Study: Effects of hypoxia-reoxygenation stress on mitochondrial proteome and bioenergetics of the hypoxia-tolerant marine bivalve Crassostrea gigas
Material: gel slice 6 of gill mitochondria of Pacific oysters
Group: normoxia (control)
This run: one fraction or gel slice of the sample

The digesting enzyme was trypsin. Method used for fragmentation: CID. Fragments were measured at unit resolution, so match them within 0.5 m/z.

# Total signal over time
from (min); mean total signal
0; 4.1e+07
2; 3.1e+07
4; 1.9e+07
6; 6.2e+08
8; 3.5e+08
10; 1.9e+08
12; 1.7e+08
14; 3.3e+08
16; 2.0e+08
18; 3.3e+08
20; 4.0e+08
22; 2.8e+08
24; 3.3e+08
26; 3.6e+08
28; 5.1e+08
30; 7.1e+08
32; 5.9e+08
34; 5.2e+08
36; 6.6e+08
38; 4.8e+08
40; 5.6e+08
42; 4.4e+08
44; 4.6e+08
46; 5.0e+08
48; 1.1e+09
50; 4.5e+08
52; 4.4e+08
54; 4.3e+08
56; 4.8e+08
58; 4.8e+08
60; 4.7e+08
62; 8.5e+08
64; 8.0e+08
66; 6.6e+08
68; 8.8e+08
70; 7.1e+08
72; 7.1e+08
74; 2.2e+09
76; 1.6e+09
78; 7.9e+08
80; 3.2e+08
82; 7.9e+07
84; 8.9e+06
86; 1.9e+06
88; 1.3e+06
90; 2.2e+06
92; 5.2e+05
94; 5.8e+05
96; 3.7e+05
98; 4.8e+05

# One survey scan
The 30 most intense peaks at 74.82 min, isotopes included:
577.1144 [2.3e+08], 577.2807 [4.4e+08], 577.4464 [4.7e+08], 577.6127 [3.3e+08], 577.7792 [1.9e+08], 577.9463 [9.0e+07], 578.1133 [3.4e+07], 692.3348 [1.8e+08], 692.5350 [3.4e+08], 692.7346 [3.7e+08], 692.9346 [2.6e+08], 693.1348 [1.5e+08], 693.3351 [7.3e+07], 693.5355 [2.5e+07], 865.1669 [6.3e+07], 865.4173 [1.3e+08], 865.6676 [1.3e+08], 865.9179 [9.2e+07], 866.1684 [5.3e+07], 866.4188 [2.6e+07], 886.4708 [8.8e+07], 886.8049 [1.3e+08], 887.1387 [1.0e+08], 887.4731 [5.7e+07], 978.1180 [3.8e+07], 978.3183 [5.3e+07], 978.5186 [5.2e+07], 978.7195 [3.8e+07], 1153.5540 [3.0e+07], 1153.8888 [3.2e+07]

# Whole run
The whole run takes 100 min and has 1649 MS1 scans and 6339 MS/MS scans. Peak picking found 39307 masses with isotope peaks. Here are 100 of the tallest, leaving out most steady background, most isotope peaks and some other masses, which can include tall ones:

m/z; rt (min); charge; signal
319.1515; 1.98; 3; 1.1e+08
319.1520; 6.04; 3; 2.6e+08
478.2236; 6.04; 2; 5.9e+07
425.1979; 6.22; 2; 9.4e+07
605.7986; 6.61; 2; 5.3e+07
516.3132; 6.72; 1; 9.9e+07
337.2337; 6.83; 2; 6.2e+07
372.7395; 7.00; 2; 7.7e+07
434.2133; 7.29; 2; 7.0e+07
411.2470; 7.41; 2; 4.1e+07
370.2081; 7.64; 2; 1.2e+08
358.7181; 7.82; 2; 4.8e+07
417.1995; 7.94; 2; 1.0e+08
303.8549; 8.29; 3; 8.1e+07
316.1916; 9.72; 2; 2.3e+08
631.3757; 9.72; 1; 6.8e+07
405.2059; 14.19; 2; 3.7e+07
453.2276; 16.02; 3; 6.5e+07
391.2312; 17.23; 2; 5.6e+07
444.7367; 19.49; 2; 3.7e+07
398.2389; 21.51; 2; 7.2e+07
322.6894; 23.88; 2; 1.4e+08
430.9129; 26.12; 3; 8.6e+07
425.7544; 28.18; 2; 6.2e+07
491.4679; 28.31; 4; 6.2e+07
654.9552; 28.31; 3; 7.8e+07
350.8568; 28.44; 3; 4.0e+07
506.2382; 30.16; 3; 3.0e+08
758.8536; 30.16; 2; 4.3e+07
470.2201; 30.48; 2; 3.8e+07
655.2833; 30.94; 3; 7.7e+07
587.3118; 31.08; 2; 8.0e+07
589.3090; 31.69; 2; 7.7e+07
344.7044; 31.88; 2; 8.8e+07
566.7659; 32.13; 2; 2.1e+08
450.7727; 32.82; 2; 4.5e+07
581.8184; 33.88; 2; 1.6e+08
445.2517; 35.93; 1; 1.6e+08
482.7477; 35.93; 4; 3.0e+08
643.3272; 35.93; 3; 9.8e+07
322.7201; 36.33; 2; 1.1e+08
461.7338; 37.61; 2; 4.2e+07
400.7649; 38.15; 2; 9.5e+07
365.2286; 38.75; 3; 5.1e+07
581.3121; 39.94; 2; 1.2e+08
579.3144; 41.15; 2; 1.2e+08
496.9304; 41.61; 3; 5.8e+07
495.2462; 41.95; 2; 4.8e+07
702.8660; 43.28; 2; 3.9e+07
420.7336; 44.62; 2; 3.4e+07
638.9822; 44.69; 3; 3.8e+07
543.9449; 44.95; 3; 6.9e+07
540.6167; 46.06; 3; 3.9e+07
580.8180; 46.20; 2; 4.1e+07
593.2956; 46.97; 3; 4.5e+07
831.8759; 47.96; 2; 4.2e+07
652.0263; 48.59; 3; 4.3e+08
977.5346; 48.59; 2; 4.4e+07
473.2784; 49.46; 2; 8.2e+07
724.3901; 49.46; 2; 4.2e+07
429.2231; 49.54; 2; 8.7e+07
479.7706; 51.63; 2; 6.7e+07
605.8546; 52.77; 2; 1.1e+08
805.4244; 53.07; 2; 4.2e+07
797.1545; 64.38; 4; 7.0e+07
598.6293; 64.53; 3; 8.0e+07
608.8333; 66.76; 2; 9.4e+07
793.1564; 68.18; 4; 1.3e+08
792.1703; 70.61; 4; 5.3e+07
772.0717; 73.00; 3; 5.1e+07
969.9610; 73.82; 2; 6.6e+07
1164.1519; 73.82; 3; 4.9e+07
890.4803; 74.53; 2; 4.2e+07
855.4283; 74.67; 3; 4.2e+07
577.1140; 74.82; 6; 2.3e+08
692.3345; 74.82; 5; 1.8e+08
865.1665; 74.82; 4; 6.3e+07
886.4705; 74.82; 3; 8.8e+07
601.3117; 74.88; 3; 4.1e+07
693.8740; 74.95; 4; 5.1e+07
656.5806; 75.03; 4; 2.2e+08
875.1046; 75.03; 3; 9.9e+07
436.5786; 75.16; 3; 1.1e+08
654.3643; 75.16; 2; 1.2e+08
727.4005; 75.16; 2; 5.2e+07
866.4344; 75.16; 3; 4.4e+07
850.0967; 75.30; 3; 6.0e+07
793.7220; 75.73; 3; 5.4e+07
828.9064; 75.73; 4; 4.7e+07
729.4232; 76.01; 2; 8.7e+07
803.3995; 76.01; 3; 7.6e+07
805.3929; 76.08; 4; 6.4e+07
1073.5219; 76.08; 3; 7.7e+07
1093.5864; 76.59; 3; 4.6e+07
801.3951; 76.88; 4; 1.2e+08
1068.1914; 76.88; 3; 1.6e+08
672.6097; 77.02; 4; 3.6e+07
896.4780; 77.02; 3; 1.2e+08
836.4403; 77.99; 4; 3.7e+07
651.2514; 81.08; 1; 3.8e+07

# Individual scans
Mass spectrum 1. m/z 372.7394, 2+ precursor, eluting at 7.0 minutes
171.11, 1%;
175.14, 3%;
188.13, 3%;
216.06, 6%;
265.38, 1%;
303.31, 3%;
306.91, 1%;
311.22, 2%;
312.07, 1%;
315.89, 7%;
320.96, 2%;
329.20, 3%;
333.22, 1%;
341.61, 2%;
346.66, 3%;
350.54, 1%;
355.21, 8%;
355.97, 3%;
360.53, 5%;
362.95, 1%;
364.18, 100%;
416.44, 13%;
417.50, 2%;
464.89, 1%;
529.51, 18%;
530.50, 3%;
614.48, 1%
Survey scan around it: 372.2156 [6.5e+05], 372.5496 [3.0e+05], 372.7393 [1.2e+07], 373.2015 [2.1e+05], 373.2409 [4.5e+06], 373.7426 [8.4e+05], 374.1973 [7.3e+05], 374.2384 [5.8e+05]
Putative peptide: KSLLAGR
Confidence: 85%
Not ruled out: none in contention
Peak assignments: 175.14 -> y1; 188.13 -> a2; 216.06 -> b2; 303.31 -> y3; 311.22 -> b3-H2O; 329.20 -> b3; 364.18 -> prec-H2O++; 416.44 -> y4; 417.50 -> y4 isotope; 529.51 -> y5; 530.50 -> y5 isotope

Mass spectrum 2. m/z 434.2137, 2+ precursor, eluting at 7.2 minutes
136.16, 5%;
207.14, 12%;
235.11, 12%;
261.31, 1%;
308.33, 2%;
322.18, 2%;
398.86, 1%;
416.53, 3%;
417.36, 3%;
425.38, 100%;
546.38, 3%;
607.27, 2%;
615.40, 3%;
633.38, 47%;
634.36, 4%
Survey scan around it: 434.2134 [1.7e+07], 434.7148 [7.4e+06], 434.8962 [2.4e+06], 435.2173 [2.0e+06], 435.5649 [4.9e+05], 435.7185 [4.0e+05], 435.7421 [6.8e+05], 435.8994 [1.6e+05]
Putative peptide: AYSEGVNK
Confidence: 99%
Not ruled out: none in contention
Peak assignments: 136.16 -> Imm-Y; 207.14 -> a2; 235.11 -> b2; 308.33 -> y6-H2O++; 322.18 -> b3; 417.36 -> y4; 425.38 -> prec-H2O++; 546.38 -> y5; 607.27 -> b6; 615.40 -> y6-H2O; 633.38 -> y6; 634.36 -> y6 isotope

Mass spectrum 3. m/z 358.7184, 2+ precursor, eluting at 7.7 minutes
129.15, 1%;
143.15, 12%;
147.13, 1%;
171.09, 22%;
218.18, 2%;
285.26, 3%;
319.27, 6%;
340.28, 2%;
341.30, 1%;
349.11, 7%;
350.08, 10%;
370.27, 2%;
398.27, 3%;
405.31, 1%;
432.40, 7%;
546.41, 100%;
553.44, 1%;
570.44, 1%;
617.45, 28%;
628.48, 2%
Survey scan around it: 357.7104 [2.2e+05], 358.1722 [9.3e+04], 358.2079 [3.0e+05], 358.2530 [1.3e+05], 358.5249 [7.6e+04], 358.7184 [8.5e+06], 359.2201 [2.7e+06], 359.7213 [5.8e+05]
Putative peptide: GLNLTAK
Confidence: 99%
Not ruled out: none in contention
Peak assignments: 143.15 -> a2; 171.09 -> b2; 218.18 -> y2; 285.26 -> b3; 319.27 -> y3; 350.08 -> prec-H2O++; 398.27 -> b4; 432.40 -> y4; 546.41 -> y5

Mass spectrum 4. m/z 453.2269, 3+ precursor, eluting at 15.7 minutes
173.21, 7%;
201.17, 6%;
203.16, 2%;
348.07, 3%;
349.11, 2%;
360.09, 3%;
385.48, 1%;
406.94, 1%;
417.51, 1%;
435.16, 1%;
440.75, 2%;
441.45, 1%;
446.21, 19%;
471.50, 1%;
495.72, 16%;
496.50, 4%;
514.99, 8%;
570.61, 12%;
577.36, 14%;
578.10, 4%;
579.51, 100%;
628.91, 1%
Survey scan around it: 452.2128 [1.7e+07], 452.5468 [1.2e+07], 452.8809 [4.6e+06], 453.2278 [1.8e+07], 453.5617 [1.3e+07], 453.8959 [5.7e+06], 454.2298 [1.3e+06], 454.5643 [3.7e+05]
Putative peptide: TVESEAAHGTVTR
Confidence: 99%
Not ruled out: none in contention
Peak assignments: 173.21 -> a2; 201.17 -> b2; 514.99 -> y10++; 570.61 -> y11-H2O++ or y11-NH3++; 579.51 -> y11++

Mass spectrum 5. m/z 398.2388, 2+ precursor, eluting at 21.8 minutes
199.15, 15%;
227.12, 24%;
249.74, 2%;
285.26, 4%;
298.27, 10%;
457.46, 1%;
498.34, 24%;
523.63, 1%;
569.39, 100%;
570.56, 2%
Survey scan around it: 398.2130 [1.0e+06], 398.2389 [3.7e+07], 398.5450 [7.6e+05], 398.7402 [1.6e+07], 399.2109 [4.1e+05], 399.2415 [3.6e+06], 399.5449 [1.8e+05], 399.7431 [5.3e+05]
Putative peptide: IIAPPER
Confidence: 65%
Not ruled out: ILAPPER - 25%
Peak assignments, taking the likeliest candidate: 199.15 -> a2; 227.12 -> b2; 285.26 -> y5++; 298.27 -> b3; 498.34 -> y4; 569.39 -> y5; 570.56 -> y5 isotope

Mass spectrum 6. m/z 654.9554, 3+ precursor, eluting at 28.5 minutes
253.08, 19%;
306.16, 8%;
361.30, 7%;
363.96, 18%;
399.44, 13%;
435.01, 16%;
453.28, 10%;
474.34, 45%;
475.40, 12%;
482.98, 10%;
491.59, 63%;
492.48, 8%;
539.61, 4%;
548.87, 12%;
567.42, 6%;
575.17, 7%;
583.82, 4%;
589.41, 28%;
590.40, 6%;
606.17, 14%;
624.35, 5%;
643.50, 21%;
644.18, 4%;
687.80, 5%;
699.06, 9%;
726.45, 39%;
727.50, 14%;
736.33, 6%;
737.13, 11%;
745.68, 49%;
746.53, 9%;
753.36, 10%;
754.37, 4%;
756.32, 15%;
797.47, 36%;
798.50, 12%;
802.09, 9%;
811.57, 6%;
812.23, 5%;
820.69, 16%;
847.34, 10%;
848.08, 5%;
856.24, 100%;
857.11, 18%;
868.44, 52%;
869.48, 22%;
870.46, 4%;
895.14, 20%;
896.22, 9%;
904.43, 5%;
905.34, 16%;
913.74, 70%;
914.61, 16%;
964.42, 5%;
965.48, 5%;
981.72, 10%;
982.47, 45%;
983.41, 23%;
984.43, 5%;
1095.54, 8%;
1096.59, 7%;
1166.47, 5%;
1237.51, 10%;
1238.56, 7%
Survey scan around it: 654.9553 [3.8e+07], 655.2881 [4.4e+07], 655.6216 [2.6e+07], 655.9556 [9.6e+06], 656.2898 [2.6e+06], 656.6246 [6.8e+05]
Putative peptide: HDAENGENDIAAHDIGER
Confidence: 99%
Not ruled out: none in contention
Peak assignments: 253.08 -> b2; 306.16 -> b3-H2O; 361.30 -> y3; 363.96 -> y6++; 399.44 -> y7++; 435.01 -> y8++; 453.28 -> b4; 474.34 -> y4; 475.40 -> y4 isotope; 482.98 -> b9-H2O++ or y9-NH3++; 491.59 -> y9++ or b9++; 567.42 -> b5; 583.82 -> b11++; 589.41 -> y5; 590.40 -> y5 isotope; 624.35 -> b6; 687.80 -> b13++; 699.06 -> y13++; 726.45 -> y6; 727.50 -> y6 isotope; 745.68 -> b14++; 753.36 -> b7; 754.37 -> b7 isotope; 756.32 -> y14++; 797.47 -> y7; 798.50 -> y7 isotope; 802.09 -> b15++; 811.57 -> y15-H2O++; 820.69 -> y15++; 856.24 -> y16++; 868.44 -> y8; 869.48 -> y8 isotope; 895.14 -> b17++; 904.43 -> y17-H2O++; 913.74 -> y17++; 964.42 -> b9-H2O; 965.48 -> b9-NH3; 981.72 -> y9; 982.47 -> b9; 983.41 -> b9 isotope; 1095.54 -> b10; 1166.47 -> b11; 1237.51 -> b12; 1238.56 -> b12 isotope

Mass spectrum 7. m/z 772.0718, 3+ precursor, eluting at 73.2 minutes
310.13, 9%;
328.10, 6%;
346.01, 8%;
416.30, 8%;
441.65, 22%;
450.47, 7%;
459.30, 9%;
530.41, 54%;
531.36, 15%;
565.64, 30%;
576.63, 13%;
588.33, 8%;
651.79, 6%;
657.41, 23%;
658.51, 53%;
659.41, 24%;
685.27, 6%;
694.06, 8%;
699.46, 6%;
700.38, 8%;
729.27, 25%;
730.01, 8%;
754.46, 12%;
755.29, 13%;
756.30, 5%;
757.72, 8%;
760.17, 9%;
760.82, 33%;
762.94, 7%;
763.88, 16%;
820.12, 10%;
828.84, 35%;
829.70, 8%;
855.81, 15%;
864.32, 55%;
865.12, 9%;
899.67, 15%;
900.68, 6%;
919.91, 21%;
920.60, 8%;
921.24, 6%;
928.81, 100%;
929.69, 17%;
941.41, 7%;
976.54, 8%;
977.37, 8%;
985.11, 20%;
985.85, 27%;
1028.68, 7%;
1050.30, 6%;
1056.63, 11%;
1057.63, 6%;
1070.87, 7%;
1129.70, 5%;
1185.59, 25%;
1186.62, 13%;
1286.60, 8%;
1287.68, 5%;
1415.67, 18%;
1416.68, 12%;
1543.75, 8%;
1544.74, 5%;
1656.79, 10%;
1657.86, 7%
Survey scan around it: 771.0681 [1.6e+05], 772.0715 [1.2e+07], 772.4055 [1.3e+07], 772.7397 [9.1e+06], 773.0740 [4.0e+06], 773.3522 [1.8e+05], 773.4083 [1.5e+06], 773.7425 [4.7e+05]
Putative peptide: (+42.01)-SSELEALRQETEQLKNQIR
Confidence: 99%
Not ruled out: none in contention
Peak assignments: 416.30 -> y3; 450.47 -> y7++; 459.30 -> b4; 530.41 -> y4; 531.36 -> y4 isotope; 565.64 -> y9++; 576.63 -> y14+++; 588.33 -> b5; 657.41 -> y16+++; 658.51 -> y5; 694.06 -> y11++; 699.46 -> b12-H2O++; 729.27 -> y18+++; 754.46 -> b7-H2O; 828.84 -> y13++ or b14++; 864.32 -> y14++; 899.67 -> y7; 900.68 -> y7 isotope; 928.81 -> y15++; 985.11 -> y16++; 1028.68 -> y8; 1056.63 -> b9; 1057.63 -> b9 isotope; 1070.87 -> b18++; 1129.70 -> y9; 1185.59 -> b10; 1186.62 -> b10 isotope; 1286.60 -> b11; 1287.68 -> b11 isotope; 1415.67 -> b12; 1416.68 -> b12 isotope; 1543.75 -> b13; 1544.74 -> b13 isotope; 1656.79 -> b14; 1657.86 -> b14 isotope

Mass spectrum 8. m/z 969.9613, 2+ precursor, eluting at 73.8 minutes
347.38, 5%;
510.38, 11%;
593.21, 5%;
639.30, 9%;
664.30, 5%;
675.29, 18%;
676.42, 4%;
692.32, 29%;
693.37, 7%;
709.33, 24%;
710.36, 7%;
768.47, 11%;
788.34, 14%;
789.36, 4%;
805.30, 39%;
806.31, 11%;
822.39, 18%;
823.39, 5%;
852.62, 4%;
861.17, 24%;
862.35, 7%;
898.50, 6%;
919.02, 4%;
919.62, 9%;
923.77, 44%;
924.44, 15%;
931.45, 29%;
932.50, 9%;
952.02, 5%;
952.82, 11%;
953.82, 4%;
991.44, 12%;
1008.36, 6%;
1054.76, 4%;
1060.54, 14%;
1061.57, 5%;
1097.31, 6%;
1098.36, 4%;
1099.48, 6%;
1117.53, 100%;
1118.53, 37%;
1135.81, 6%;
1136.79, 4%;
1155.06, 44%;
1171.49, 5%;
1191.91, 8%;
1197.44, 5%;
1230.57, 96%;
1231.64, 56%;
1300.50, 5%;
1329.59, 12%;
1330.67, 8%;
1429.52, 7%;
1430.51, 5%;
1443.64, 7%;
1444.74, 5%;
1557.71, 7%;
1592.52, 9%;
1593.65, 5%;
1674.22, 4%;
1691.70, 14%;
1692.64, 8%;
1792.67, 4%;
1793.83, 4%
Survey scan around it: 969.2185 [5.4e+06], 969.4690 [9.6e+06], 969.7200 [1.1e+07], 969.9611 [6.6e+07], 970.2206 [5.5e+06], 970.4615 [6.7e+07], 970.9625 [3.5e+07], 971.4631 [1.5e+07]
Putative peptide: AFYNNVLGEYEEYVTK
Confidence: 99%
Not ruled out: none in contention
Peak assignments: 347.38 -> y3; 510.38 -> y4; 593.21 -> b5-NH3; 639.30 -> y5; 692.32 -> b6-NH3; 693.37 -> b6-NH3 isotope; 709.33 -> b6; 710.36 -> b6 isotope; 768.47 -> y6; 805.30 -> b7-NH3; 806.31 -> b7-NH3 isotope; 822.39 -> b7; 823.39 -> b7 isotope; 861.17 -> y14++; 931.45 -> y7; 932.50 -> y7 isotope; 991.44 -> b9-NH3; 1008.36 -> b9; 1060.54 -> y8; 1061.57 -> y8 isotope; 1099.48 -> y9-H2O; 1117.53 -> y9; 1118.53 -> y9 isotope; 1171.49 -> b10; 1230.57 -> y10; 1231.64 -> y10 isotope; 1300.50 -> b11; 1329.59 -> y11; 1330.67 -> y11 isotope; 1429.52 -> b12; 1430.51 -> b12 isotope; 1443.64 -> y12; 1444.74 -> y12 isotope; 1557.71 -> y13; 1592.52 -> b13; 1593.65 -> b13 isotope; 1691.70 -> b14; 1692.64 -> b14 isotope; 1792.67 -> b15; 1793.83 -> b15 isotope

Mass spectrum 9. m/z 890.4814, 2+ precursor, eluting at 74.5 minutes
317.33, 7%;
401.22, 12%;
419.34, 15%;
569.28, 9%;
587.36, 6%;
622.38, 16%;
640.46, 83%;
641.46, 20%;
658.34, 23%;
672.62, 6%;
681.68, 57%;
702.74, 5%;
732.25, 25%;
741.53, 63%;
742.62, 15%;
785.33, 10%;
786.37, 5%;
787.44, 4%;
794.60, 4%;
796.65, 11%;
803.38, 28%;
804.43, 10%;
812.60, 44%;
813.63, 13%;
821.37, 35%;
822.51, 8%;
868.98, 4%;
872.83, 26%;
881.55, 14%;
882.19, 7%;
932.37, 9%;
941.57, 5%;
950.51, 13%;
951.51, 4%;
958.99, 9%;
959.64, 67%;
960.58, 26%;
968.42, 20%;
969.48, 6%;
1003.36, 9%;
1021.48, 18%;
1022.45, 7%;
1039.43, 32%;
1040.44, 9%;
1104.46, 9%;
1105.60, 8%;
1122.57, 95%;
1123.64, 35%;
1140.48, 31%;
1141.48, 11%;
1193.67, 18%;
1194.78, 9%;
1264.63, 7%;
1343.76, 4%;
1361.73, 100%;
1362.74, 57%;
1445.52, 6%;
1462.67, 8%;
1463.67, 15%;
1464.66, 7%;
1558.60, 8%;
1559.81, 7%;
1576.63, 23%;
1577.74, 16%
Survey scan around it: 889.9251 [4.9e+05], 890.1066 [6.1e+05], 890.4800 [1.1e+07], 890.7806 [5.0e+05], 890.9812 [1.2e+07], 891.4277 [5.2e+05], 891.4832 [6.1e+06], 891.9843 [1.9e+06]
Putative peptide: STETPAAYFATPLLLGK
Confidence: 99%
Not ruled out: none in contention
Peak assignments: 317.33 -> y3; 401.22 -> b4-H2O; 419.34 -> b4; 569.28 -> b6-H2O; 587.36 -> b6; 622.38 -> y6-H2O; 640.46 -> y6; 641.46 -> y6 isotope; 658.34 -> b7; 672.62 -> y13-H2O++; 681.68 -> y13++; 732.25 -> y14++; 741.53 -> y7; 742.62 -> y7 isotope; 794.60 -> y8-H2O; 796.65 -> y15++; 803.38 -> b8-H2O; 804.43 -> b8-H2O isotope; 812.60 -> y8; 813.63 -> y8 isotope; 821.37 -> b8; 822.51 -> b8 isotope; 881.55 -> prec-H2O++; 941.57 -> y9-H2O; 950.51 -> b9-H2O; 951.51 -> b9-H2O isotope; 959.64 -> y9; 960.58 -> y9 isotope; 968.42 -> b9; 969.48 -> b9 isotope; 1021.48 -> b10-H2O; 1039.43 -> b10; 1040.44 -> b10 isotope; 1122.57 -> y10; 1123.64 -> y10 isotope; 1140.48 -> b11; 1141.48 -> b11 isotope; 1193.67 -> y11; 1194.78 -> y11 isotope; 1264.63 -> y12; 1343.76 -> y13-H2O; 1361.73 -> y13; 1362.74 -> y13 isotope; 1463.67 -> b14; 1464.66 -> b14 isotope

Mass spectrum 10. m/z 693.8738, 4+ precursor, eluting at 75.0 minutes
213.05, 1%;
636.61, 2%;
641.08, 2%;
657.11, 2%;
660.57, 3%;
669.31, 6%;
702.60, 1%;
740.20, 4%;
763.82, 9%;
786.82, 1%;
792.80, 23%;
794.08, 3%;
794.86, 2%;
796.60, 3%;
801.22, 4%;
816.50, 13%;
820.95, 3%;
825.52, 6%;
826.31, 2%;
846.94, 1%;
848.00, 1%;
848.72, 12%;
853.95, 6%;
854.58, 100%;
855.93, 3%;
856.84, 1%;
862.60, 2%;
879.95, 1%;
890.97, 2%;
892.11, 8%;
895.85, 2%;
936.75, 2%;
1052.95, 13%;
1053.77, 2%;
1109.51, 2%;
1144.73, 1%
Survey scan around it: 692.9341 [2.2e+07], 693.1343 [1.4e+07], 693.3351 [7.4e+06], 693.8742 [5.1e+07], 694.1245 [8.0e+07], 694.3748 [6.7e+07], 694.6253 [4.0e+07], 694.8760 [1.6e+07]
Putative peptide: VLNASALPLLGHLHPEFTQIMDEVK
Confidence: 90%
Not ruled out: none in contention
Peak assignments: 669.31 -> b7; 763.82 -> y20+++; 792.80 -> y21+++; 794.08 -> y13++; 816.50 -> y22+++; 854.58 -> y23+++; 892.11 -> y24+++; 1052.95 -> y18++

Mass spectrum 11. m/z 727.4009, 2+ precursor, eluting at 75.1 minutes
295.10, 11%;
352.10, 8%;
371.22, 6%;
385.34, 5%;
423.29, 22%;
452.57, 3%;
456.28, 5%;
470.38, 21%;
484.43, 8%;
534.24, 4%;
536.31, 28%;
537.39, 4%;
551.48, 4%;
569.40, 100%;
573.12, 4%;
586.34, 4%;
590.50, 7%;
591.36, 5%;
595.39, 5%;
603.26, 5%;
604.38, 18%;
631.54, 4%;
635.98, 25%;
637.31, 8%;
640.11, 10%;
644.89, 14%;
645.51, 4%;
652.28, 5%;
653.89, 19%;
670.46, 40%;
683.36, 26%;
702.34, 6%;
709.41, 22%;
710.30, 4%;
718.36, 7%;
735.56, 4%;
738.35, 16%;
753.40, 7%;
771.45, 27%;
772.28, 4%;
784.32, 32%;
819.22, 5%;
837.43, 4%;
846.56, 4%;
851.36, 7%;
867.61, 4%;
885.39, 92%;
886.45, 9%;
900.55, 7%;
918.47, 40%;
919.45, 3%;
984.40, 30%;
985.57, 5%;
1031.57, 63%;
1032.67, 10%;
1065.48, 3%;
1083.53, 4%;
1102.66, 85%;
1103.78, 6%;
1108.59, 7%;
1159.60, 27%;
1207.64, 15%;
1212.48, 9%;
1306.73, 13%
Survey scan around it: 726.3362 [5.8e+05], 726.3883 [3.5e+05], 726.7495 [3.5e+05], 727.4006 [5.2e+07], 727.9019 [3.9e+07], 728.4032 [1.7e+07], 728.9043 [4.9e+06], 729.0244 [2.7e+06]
Putative peptide: LKEVVTTFLAGFE
Confidence: 99%
Not ruled out: none in contention
Peak assignments: 295.10 -> y2; 352.10 -> y3; 371.22 -> b3; 423.29 -> y4; 470.38 -> b4; 536.31 -> y5; 537.39 -> y5 isotope; 551.48 -> b5-H2O; 569.40 -> b5; 653.89 -> b12++; 670.46 -> b6; 683.36 -> y6; 718.36 -> prec-H2O++; 753.40 -> b7-H2O; 771.45 -> b7; 772.28 -> b7 isotope; 784.32 -> y7; 885.39 -> y8; 886.45 -> y8 isotope; 900.55 -> b8-H2O; 918.47 -> b8; 919.45 -> b8 isotope; 984.40 -> y9; 985.57 -> y9 isotope; 1031.57 -> b9; 1032.67 -> b9 isotope; 1065.48 -> y10-H2O; 1083.53 -> y10; 1102.66 -> b10; 1103.78 -> b10 isotope; 1159.60 -> b11; 1212.48 -> y11; 1306.73 -> b12

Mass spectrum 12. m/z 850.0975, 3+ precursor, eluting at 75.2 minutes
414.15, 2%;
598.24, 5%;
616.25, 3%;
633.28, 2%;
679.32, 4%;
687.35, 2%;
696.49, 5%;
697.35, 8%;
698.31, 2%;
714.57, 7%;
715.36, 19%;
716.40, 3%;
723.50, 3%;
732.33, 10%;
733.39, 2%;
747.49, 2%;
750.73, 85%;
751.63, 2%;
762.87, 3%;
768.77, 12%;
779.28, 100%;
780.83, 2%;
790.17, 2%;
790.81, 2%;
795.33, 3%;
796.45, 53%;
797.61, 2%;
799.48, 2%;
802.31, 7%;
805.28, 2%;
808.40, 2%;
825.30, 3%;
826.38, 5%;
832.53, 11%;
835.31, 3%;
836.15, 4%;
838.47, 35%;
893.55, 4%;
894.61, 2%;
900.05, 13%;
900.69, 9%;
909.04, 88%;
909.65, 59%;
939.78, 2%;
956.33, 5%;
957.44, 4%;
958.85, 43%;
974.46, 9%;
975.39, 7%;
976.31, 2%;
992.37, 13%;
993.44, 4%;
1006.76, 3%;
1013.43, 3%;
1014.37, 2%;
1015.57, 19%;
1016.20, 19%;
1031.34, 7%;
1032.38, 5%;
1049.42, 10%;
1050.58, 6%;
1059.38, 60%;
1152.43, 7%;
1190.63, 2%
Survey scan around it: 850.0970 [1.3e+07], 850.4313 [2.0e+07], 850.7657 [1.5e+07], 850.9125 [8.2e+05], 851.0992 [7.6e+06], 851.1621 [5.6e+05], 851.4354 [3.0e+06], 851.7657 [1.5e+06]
Putative peptide: GSTWSNVEMGPPDAILGITEAFKK
Confidence: 99%
Not ruled out: none in contention
Peak assignments: 414.15 -> b4-H2O; 616.25 -> b6-NH3; 633.28 -> b6; 715.36 -> b14++ or b7-NH3; 723.50 -> y6; 732.33 -> b7; 733.39 -> b7 isotope; 750.73 -> y14++; 768.77 -> y21+++; 779.28 -> y15++; 893.55 -> y8; 894.61 -> y8 isotope; 900.05 -> y17-H2O++; 909.04 -> y17++; 958.85 -> y18++; 974.46 -> b9-H2O; 992.37 -> b9; 993.44 -> b9 isotope; 1015.57 -> y19++; 1049.42 -> b10; 1050.58 -> b10 isotope; 1059.38 -> y20++; 1190.63 -> y11

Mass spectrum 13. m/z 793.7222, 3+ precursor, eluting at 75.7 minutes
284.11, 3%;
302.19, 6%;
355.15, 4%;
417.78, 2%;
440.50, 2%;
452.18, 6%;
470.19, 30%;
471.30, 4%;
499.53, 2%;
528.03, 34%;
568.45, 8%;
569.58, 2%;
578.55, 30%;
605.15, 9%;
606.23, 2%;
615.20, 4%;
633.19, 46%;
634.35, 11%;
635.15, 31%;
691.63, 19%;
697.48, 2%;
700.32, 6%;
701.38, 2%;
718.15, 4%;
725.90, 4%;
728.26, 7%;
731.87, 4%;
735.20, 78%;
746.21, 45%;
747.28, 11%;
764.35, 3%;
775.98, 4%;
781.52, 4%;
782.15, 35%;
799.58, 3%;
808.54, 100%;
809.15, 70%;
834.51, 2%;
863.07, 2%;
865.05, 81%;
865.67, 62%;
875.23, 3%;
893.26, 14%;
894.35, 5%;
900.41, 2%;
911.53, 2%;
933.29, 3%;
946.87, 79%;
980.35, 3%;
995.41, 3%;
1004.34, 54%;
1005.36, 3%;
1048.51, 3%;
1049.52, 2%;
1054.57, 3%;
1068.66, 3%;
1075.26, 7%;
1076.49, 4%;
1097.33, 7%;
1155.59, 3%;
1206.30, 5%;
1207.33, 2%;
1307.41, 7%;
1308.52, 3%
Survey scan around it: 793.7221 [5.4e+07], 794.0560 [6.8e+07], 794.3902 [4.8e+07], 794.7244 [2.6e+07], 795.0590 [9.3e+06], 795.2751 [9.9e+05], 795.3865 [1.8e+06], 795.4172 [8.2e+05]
Putative peptide: EGGEDYIFSLLTGYHEPPAGVK
Confidence: 99%
Not ruled out: none in contention
Peak assignments: 355.15 -> b4-H2O; 470.19 -> b5-H2O; 528.03 -> y10++; 568.45 -> y6; 569.58 -> y6 isotope; 578.55 -> y11++; 633.19 -> b6-H2O; 634.35 -> b6-H2O isotope; 635.15 -> y12++; 691.63 -> y13++; 697.48 -> y7; 735.20 -> y14++; 746.21 -> b7-H2O; 747.28 -> b7-H2O isotope; 764.35 -> b7; 808.54 -> y15++; 834.51 -> y8; 865.05 -> y16++; 893.26 -> b8-H2O; 894.35 -> b8-H2O isotope; 946.87 -> y17++; 1004.34 -> y18++; 1054.57 -> y10; 1068.66 -> y19++; 1097.33 -> y20++; 1155.59 -> y11

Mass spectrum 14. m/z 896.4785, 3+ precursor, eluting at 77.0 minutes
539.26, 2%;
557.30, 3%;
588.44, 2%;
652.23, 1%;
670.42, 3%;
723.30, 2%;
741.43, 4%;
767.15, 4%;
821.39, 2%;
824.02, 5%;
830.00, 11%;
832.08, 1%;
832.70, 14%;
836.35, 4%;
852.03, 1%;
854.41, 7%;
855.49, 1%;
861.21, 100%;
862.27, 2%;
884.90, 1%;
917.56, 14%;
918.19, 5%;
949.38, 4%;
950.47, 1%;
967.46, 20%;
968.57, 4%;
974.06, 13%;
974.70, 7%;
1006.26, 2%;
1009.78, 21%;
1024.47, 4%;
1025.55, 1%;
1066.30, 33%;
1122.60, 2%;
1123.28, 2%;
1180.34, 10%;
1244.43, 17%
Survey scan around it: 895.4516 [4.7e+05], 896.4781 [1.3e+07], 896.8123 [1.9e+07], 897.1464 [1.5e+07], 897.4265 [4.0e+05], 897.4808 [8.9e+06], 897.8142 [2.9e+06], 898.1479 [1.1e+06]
Putative peptide: SLQDIIAILGMDELSEEDKLTVVR
Confidence: 90%
Not ruled out: none in contention
Peak assignments: 539.26 -> b5-H2O; 557.30 -> b5; 670.42 -> b6; 741.43 -> b7; 767.15 -> y13++; 830.00 -> y22+++; 832.70 -> y14++; 836.35 -> b8-H2O; 854.41 -> b8; 855.49 -> b8 isotope; 861.21 -> y15++; 917.56 -> y16++; 967.46 -> b9; 968.57 -> b9 isotope; 974.06 -> y17++; 1009.78 -> y18++; 1024.47 -> b10; 1025.55 -> b10 isotope; 1066.30 -> y19++; 1180.34 -> y21++; 1244.43 -> y22++

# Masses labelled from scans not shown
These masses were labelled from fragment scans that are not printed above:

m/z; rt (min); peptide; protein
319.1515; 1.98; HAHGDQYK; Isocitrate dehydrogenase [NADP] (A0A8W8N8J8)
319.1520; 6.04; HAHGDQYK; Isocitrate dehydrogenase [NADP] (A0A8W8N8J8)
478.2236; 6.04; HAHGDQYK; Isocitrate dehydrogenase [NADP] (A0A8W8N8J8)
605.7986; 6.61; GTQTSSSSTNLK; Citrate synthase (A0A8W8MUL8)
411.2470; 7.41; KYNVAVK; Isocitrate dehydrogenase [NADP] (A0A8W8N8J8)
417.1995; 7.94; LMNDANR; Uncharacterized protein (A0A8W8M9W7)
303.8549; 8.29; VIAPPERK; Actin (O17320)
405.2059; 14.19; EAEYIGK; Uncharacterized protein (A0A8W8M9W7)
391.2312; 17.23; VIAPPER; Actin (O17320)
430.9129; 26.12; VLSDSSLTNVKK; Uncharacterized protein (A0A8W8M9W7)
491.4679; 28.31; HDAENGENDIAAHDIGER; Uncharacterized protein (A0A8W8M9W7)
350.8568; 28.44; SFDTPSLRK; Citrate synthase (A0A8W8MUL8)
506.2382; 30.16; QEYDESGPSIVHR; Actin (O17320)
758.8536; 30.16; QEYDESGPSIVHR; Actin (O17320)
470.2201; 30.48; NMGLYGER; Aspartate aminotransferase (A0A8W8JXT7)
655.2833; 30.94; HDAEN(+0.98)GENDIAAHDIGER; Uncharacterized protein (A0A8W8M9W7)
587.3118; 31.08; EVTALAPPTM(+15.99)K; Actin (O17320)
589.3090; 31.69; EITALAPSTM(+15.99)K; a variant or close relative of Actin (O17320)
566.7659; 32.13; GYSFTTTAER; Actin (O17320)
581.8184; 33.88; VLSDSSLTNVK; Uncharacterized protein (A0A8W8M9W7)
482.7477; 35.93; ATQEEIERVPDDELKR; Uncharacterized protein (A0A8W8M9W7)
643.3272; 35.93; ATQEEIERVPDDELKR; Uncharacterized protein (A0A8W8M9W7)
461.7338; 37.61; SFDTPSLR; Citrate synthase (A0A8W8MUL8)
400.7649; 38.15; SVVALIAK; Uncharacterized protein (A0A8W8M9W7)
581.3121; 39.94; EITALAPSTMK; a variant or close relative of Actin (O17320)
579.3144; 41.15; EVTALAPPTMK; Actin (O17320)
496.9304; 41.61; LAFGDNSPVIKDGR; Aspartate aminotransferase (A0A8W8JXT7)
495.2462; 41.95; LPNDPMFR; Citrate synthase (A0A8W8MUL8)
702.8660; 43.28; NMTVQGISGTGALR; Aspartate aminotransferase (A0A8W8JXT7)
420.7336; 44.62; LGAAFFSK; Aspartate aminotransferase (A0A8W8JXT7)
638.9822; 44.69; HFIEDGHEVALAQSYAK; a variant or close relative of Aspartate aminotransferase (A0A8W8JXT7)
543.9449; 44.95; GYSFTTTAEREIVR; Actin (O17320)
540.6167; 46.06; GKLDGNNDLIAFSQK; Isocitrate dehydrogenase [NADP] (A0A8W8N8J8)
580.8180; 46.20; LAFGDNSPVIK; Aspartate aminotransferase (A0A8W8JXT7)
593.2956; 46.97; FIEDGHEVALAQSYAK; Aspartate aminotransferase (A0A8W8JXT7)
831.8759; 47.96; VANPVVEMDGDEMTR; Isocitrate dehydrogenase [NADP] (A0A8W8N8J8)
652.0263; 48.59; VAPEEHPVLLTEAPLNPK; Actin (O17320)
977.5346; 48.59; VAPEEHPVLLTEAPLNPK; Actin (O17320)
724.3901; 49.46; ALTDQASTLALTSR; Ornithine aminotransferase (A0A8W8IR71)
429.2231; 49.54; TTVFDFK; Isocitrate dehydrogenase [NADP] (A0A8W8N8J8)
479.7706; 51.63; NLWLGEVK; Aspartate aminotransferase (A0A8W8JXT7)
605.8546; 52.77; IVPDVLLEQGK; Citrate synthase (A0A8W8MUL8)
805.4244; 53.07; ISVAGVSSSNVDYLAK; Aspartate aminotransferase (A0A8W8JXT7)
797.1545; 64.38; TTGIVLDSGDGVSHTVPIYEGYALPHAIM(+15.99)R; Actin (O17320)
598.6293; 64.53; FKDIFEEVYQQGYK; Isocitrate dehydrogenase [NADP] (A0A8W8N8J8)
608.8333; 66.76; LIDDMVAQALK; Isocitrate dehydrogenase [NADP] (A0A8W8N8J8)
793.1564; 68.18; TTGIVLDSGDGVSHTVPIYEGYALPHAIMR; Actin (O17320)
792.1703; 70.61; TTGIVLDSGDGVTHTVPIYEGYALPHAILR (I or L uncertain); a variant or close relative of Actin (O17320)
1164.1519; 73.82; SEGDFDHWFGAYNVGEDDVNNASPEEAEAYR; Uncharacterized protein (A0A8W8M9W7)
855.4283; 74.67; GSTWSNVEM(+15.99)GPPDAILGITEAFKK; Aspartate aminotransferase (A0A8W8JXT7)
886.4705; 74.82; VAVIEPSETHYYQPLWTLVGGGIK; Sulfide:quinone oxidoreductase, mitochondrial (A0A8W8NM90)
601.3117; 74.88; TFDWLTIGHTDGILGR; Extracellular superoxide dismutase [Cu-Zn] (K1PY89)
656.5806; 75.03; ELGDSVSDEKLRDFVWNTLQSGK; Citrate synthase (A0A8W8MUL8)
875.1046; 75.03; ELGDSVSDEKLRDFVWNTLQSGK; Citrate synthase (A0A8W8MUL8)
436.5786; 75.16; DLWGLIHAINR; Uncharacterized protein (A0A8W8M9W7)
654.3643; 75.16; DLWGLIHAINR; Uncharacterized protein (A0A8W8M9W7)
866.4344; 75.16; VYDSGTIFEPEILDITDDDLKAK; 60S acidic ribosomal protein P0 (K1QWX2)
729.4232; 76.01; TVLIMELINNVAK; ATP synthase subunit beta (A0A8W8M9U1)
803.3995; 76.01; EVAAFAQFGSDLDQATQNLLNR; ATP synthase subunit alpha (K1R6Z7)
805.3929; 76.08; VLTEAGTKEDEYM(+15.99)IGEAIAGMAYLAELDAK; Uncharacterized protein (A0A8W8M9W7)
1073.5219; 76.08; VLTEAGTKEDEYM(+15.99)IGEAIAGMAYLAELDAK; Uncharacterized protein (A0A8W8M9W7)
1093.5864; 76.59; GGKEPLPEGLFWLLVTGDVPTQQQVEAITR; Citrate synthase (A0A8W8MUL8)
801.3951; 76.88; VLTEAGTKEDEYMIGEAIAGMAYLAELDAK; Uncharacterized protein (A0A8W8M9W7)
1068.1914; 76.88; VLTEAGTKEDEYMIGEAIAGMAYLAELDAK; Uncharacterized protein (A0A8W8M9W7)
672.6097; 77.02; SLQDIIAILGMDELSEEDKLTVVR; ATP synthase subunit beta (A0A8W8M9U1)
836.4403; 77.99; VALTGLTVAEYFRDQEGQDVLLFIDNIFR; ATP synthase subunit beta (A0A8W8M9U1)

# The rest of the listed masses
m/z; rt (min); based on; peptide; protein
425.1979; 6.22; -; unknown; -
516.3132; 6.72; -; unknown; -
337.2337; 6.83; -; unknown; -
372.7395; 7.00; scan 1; KSLLAGR; DnaJ-like protein subfamily B member 11 (K1QA79)
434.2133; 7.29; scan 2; AYSEGVNK; Citrate synthase (A0A8W8MUL8)
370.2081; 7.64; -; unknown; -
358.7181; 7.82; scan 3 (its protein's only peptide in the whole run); GLNLTAK; Apple domain-containing protein (A0A8W8K4I9) (rests on one peptide)
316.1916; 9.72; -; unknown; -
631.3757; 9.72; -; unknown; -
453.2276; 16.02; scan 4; TVESEAAHGTVTR; Isocitrate dehydrogenase [NADP] (A0A8W8N8J8)
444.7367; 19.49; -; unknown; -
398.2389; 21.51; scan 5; IIAPPER (I or L uncertain); a variant or close relative of Actin (O17320)
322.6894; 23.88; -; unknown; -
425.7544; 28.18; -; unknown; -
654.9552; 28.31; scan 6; HDAENGENDIAAHDIGER; Uncharacterized protein (A0A8W8M9W7)
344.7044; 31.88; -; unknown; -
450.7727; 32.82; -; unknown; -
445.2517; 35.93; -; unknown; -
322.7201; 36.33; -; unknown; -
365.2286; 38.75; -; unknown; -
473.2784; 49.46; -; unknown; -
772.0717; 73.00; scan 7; (+42.01)-SSELEALRQETEQLKNQIR; Guanine nucleotide-binding protein subunit beta (K1PWZ3)
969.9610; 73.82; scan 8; AFYNNVLGEYEEYVTK; Ornithine aminotransferase (A0A8W8IR71)
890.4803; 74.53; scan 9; STETPAAYFATPLLLGK; Malate dehydrogenase, mitochondrial (A0A8W8K8K1)
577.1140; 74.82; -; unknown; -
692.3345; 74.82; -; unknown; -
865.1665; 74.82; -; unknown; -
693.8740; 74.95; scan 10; VLNASALPLLGHLHPEFTQIMDEVK; Alanine--glyoxylate aminotransferase (A0A8W8JU58)
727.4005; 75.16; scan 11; LKEVVTTFLAGFE; ATP synthase subunit alpha (K1R6Z7)
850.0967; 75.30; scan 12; GSTWSNVEMGPPDAILGITEAFKK; Aspartate aminotransferase (A0A8W8JXT7)
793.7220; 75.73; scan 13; EGGEDYIFSLLTGYHEPPAGVK; Cytochrome c1, heme protein, mitochondrial (K1QDZ5)
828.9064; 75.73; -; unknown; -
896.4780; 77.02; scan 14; SLQDIIAILGMDELSEEDKLTVVR; ATP synthase subunit beta (A0A8W8M9U1)
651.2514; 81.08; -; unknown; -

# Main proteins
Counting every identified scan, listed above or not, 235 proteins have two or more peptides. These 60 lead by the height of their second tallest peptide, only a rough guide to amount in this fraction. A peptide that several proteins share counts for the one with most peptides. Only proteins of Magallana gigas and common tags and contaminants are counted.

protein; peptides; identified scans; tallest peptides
Actin (O17320, Magallana gigas); 64; 294; 4.3e+08 3.5e+08 3.0e+08
Uncharacterized protein (A0A8W8M9W7, Magallana gigas); 33; 112; 3.0e+08 1.6e+08 1.6e+08
Citrate synthase (A0A8W8MUL8, Magallana gigas); 37; 105; 1.1e+08 9.9e+07 7.0e+07
Isocitrate dehydrogenase [NADP] (A0A8W8N8J8, Magallana gigas); 38; 190; 2.6e+08 9.4e+07 8.7e+07
ATP synthase subunit beta (A0A8W8M9U1, Magallana gigas); 27; 86; 1.2e+08 8.7e+07 5.0e+07
Aspartate aminotransferase (A0A8W8JXT7, Magallana gigas); 32; 81; 6.7e+07 6.0e+07 5.8e+07
ATP synthase subunit alpha (CGI_10024501, K1R6Z7, Magallana gigas); 30; 58; 7.6e+07 5.2e+07 2.1e+07
Ornithine aminotransferase (A0A8W8IR71, Magallana gigas); 22; 57; 6.6e+07 4.2e+07 3.0e+07
Malate dehydrogenase, mitochondrial (A0A8W8K8K1, Magallana gigas); 13; 32; 4.2e+07 3.6e+07 2.1e+07
ATP synthase subunit b (A0A8W8J0D1, Magallana gigas); 19; 43; 2.7e+07 2.7e+07 2.2e+07
Alanine--glyoxylate aminotransferase (A0A8W8JU58, Magallana gigas); 14; 44; 5.1e+07 2.6e+07 2.5e+07
60S acidic ribosomal protein P0 (CGI_10010682, K1QWX2, Magallana gigas); 14; 22; 4.4e+07 2.4e+07 1.3e+07
Sulfide:quinone oxidoreductase, mitochondrial (A0A8W8NM90, Magallana gigas); 19; 37; 8.8e+07 2.3e+07 2.0e+07
Guanine nucleotide-binding protein subunit beta (CGI_10019080, K1PWZ3, Magallana gigas); 10; 22; 5.1e+07 2.3e+07 2.2e+07
3-hydroxyisobutyrate dehydrogenase (A0A8W8NEE1, Magallana gigas); 20; 55; 2.5e+07 2.0e+07 1.7e+07
Arginine kinase (A0A8W8JJL1, Magallana gigas); 16; 34; 3.1e+07 2.0e+07 1.8e+07
Long-chain specific acyl-CoA dehydrogenase, mitochondrial (CGI_10028471, K1RDF6, Magallana gigas); 16; 30; 3.1e+07 2.0e+07 1.2e+07
pyruvate dehydrogenase (acetyl-transferring) (CGI_10004181, K1QI11, Magallana gigas); 22; 48; 2.3e+07 1.9e+07 1.4e+07
3-ketoacyl-CoA thiolase, mitochondrial (A0A8W8N8B2, Magallana gigas); 17; 44; 2.3e+07 1.9e+07 1.7e+07
Mitochondrial-processing peptidase subunit beta (A0A8W8LKQ2, Magallana gigas); 24; 39; 2.5e+07 1.9e+07 1.3e+07
Kynurenine formamidase (A0A8W8MSI9, Magallana gigas); 7; 12; 1.9e+07 1.8e+07 1.6e+07
acetyl-CoA C-acetyltransferase (CGI_10008443, K1QD23, Magallana gigas); 18; 32; 2.4e+07 1.7e+07 1.6e+07
Succinate-semialdehyde dehydrogenase, mitochondrial (CGI_10008392, K1PV02, Magallana gigas); 20; 27; 2.4e+07 1.7e+07 9.2e+06
RRM domain-containing protein (A0A8W8HST6, Magallana gigas); 11; 18; 2.7e+07 1.7e+07 1.7e+07
Putative sodium/potassium-transporting ATPase subunit beta-2 (CGI_10028508, K1R7J6, Magallana gigas); 4; 10; 2.5e+07 1.7e+07 1.2e+07
Medium-chain specific acyl-CoA dehydrogenase, mitochondrial (A0A8W8KTG8, Magallana gigas); 17; 28; 1.6e+07 1.6e+07 1.3e+07
Small ribosomal subunit protein uS2 (CGI_10021852, K1R4D4, Magallana gigas); 5; 5; 2.0e+07 1.6e+07 7.3e+06
Guanine nucleotide-binding protein G(O) subunit alpha (CGI_10014759, K1R2S6, Magallana gigas); 11; 25; 2.1e+07 1.5e+07 1.3e+07
Succinate--CoA ligase [ADP-forming] subunit beta, mitochondrial (CGI_10016417, K1QCQ5, Magallana gigas); 11; 21; 2.9e+07 1.5e+07 1.3e+07
NADH dehydrogenase [ubiquinone] 1 alpha subcomplex subunit 9, mitochondrial (A0A8W8N6W0, Magallana gigas); 15; 18; 2.0e+07 1.5e+07 1.2e+07
Branched-chain-amino-acid aminotransferase (A0A8W8N8Y6, Magallana gigas); 10; 20; 1.5e+07 1.4e+07 1.2e+07
2-amino-3-ketobutyrate coenzyme A ligase, mitochondrial (A0A8W8N4Y9, Magallana gigas); 9; 17; 1.6e+07 1.4e+07 1.4e+07
Uncharacterized protein yfeX (CGI_10018053, K1RBF6, Magallana gigas); 20; 37; 1.5e+07 1.2e+07 9.2e+06
Guanine nucleotide-binding protein subunit alpha (CGI_10011708, K1QAV0, Magallana gigas); 14; 26; 1.2e+07 1.2e+07 1.1e+07
Large ribosomal subunit protein uL4 C-terminal domain-containing protein (A0A8W8I0U1, Magallana gigas); 16; 24; 1.5e+07 1.2e+07 6.2e+06
Tubulin alpha chain (A0A8W8IMA0, Magallana gigas); 12; 19; 1.6e+07 1.2e+07 8.7e+06
Deoxynucleoside kinase domain-containing protein (A0A8W8MEW5, Magallana gigas); 9; 14; 1.3e+07 1.2e+07 1.1e+07
acetyl-CoA C-acyltransferase (A0A8W8KQB7, Magallana gigas); 18; 28; 1.3e+07 1.1e+07 1.1e+07
Isocitrate dehydrogenase [NAD] subunit, mitochondrial (A0A8W8HLL3, Magallana gigas); 14; 18; 1.8e+07 1.1e+07 8.5e+06
ADP/ATP translocase (CGI_10025401, K1R0Y9, Magallana gigas); 11; 25; 1.5e+07 1.0e+07 9.5e+06
Phosphate carrier protein, mitochondrial (CGI_10012871, K1QYT5, Magallana gigas); 8; 15; 1.2e+07 1.0e+07 5.3e+06
Cytochrome b-c1 complex subunit 2, mitochondrial (A0A8W8MH45, Magallana gigas); 11; 14; 1.3e+07 9.9e+06 3.4e+06
Protein disulfide-isomerase (A0A8W8IB15, Magallana gigas); 23; 38; 1.5e+07 9.0e+06 8.6e+06
Heat shock protein beta-1 (CGI_10017582, K1R1K6, Magallana gigas); 11; 20; 1.4e+07 9.0e+06 5.7e+06
Voltage-dependent anion-selective channel protein 2 (CGI_10008722, K1QXY2, Magallana gigas); 8; 12; 1.0e+07 8.9e+06 7.2e+06
Tubulin beta chain (CGI_10012330, K1R7V7, Magallana gigas); 19; 33; 1.0e+07 8.3e+06 7.9e+06
aldehyde dehydrogenase (NAD(+)) (CGI_10012671, K1QNT7, Magallana gigas); 19; 29; 8.4e+06 8.3e+06 7.5e+06
3-hydroxyisobutyryl-CoA hydrolase, mitochondrial (A0A8W8N724, Magallana gigas); 14; 20; 1.3e+07 8.3e+06 7.5e+06
Short-chain specific acyl-CoA dehydrogenase, mitochondrial (A0A8W8KE07, Magallana gigas); 9; 15; 9.4e+06 8.2e+06 8.1e+06
Isovaleryl-CoA dehydrogenase, mitochondrial (CGI_10020389, K1R8B2, Magallana gigas); 11; 14; 1.0e+07 8.1e+06 5.2e+06
ACB domain-containing protein (A0A8W8JWQ8, Magallana gigas); 15; 19; 9.3e+06 8.0e+06 6.6e+06
Ig-like domain-containing protein (A0A8W8MCK3, Magallana gigas); 4; 4; 2.0e+07 8.0e+06 5.3e+06
ATP-dependent (S)-NAD(P)H-hydrate dehydratase (A0A8W8LG65, Magallana gigas); 9; 14; 1.2e+07 7.9e+06 2.2e+06
Malate dehydrogenase (CGI_10015642, K1PU26, Magallana gigas); 9; 13; 1.7e+07 7.8e+06 6.2e+06
3-ketoacyl-CoA thiolase B, peroxisomal (A0A8W8MCJ4, Magallana gigas); 10; 13; 9.7e+06 7.1e+06 3.6e+06
Glyceraldehyde-3-phosphate dehydrogenase (CGI_10010974, K1Q350, Magallana gigas); 8; 11; 1.1e+07 7.0e+06 5.9e+06
2-oxoisovalerate dehydrogenase subunit alpha (CGI_10024793, K1S4J4, Magallana gigas); 11; 15; 7.6e+06 6.8e+06 6.1e+06
Protein disulfide-isomerase (A0A8W8I1E8, Magallana gigas); 13; 14; 1.2e+07 6.8e+06 3.4e+06
Glutathione peroxidase (A7LAP1, Magallana gigas); 4; 8; 1.2e+07 6.8e+06 6.8e+06
Extracellular superoxide dismutase [Cu-Zn] (CGI_10004092, K1PY89, Magallana gigas); 2; 2; 4.1e+07 6.8e+06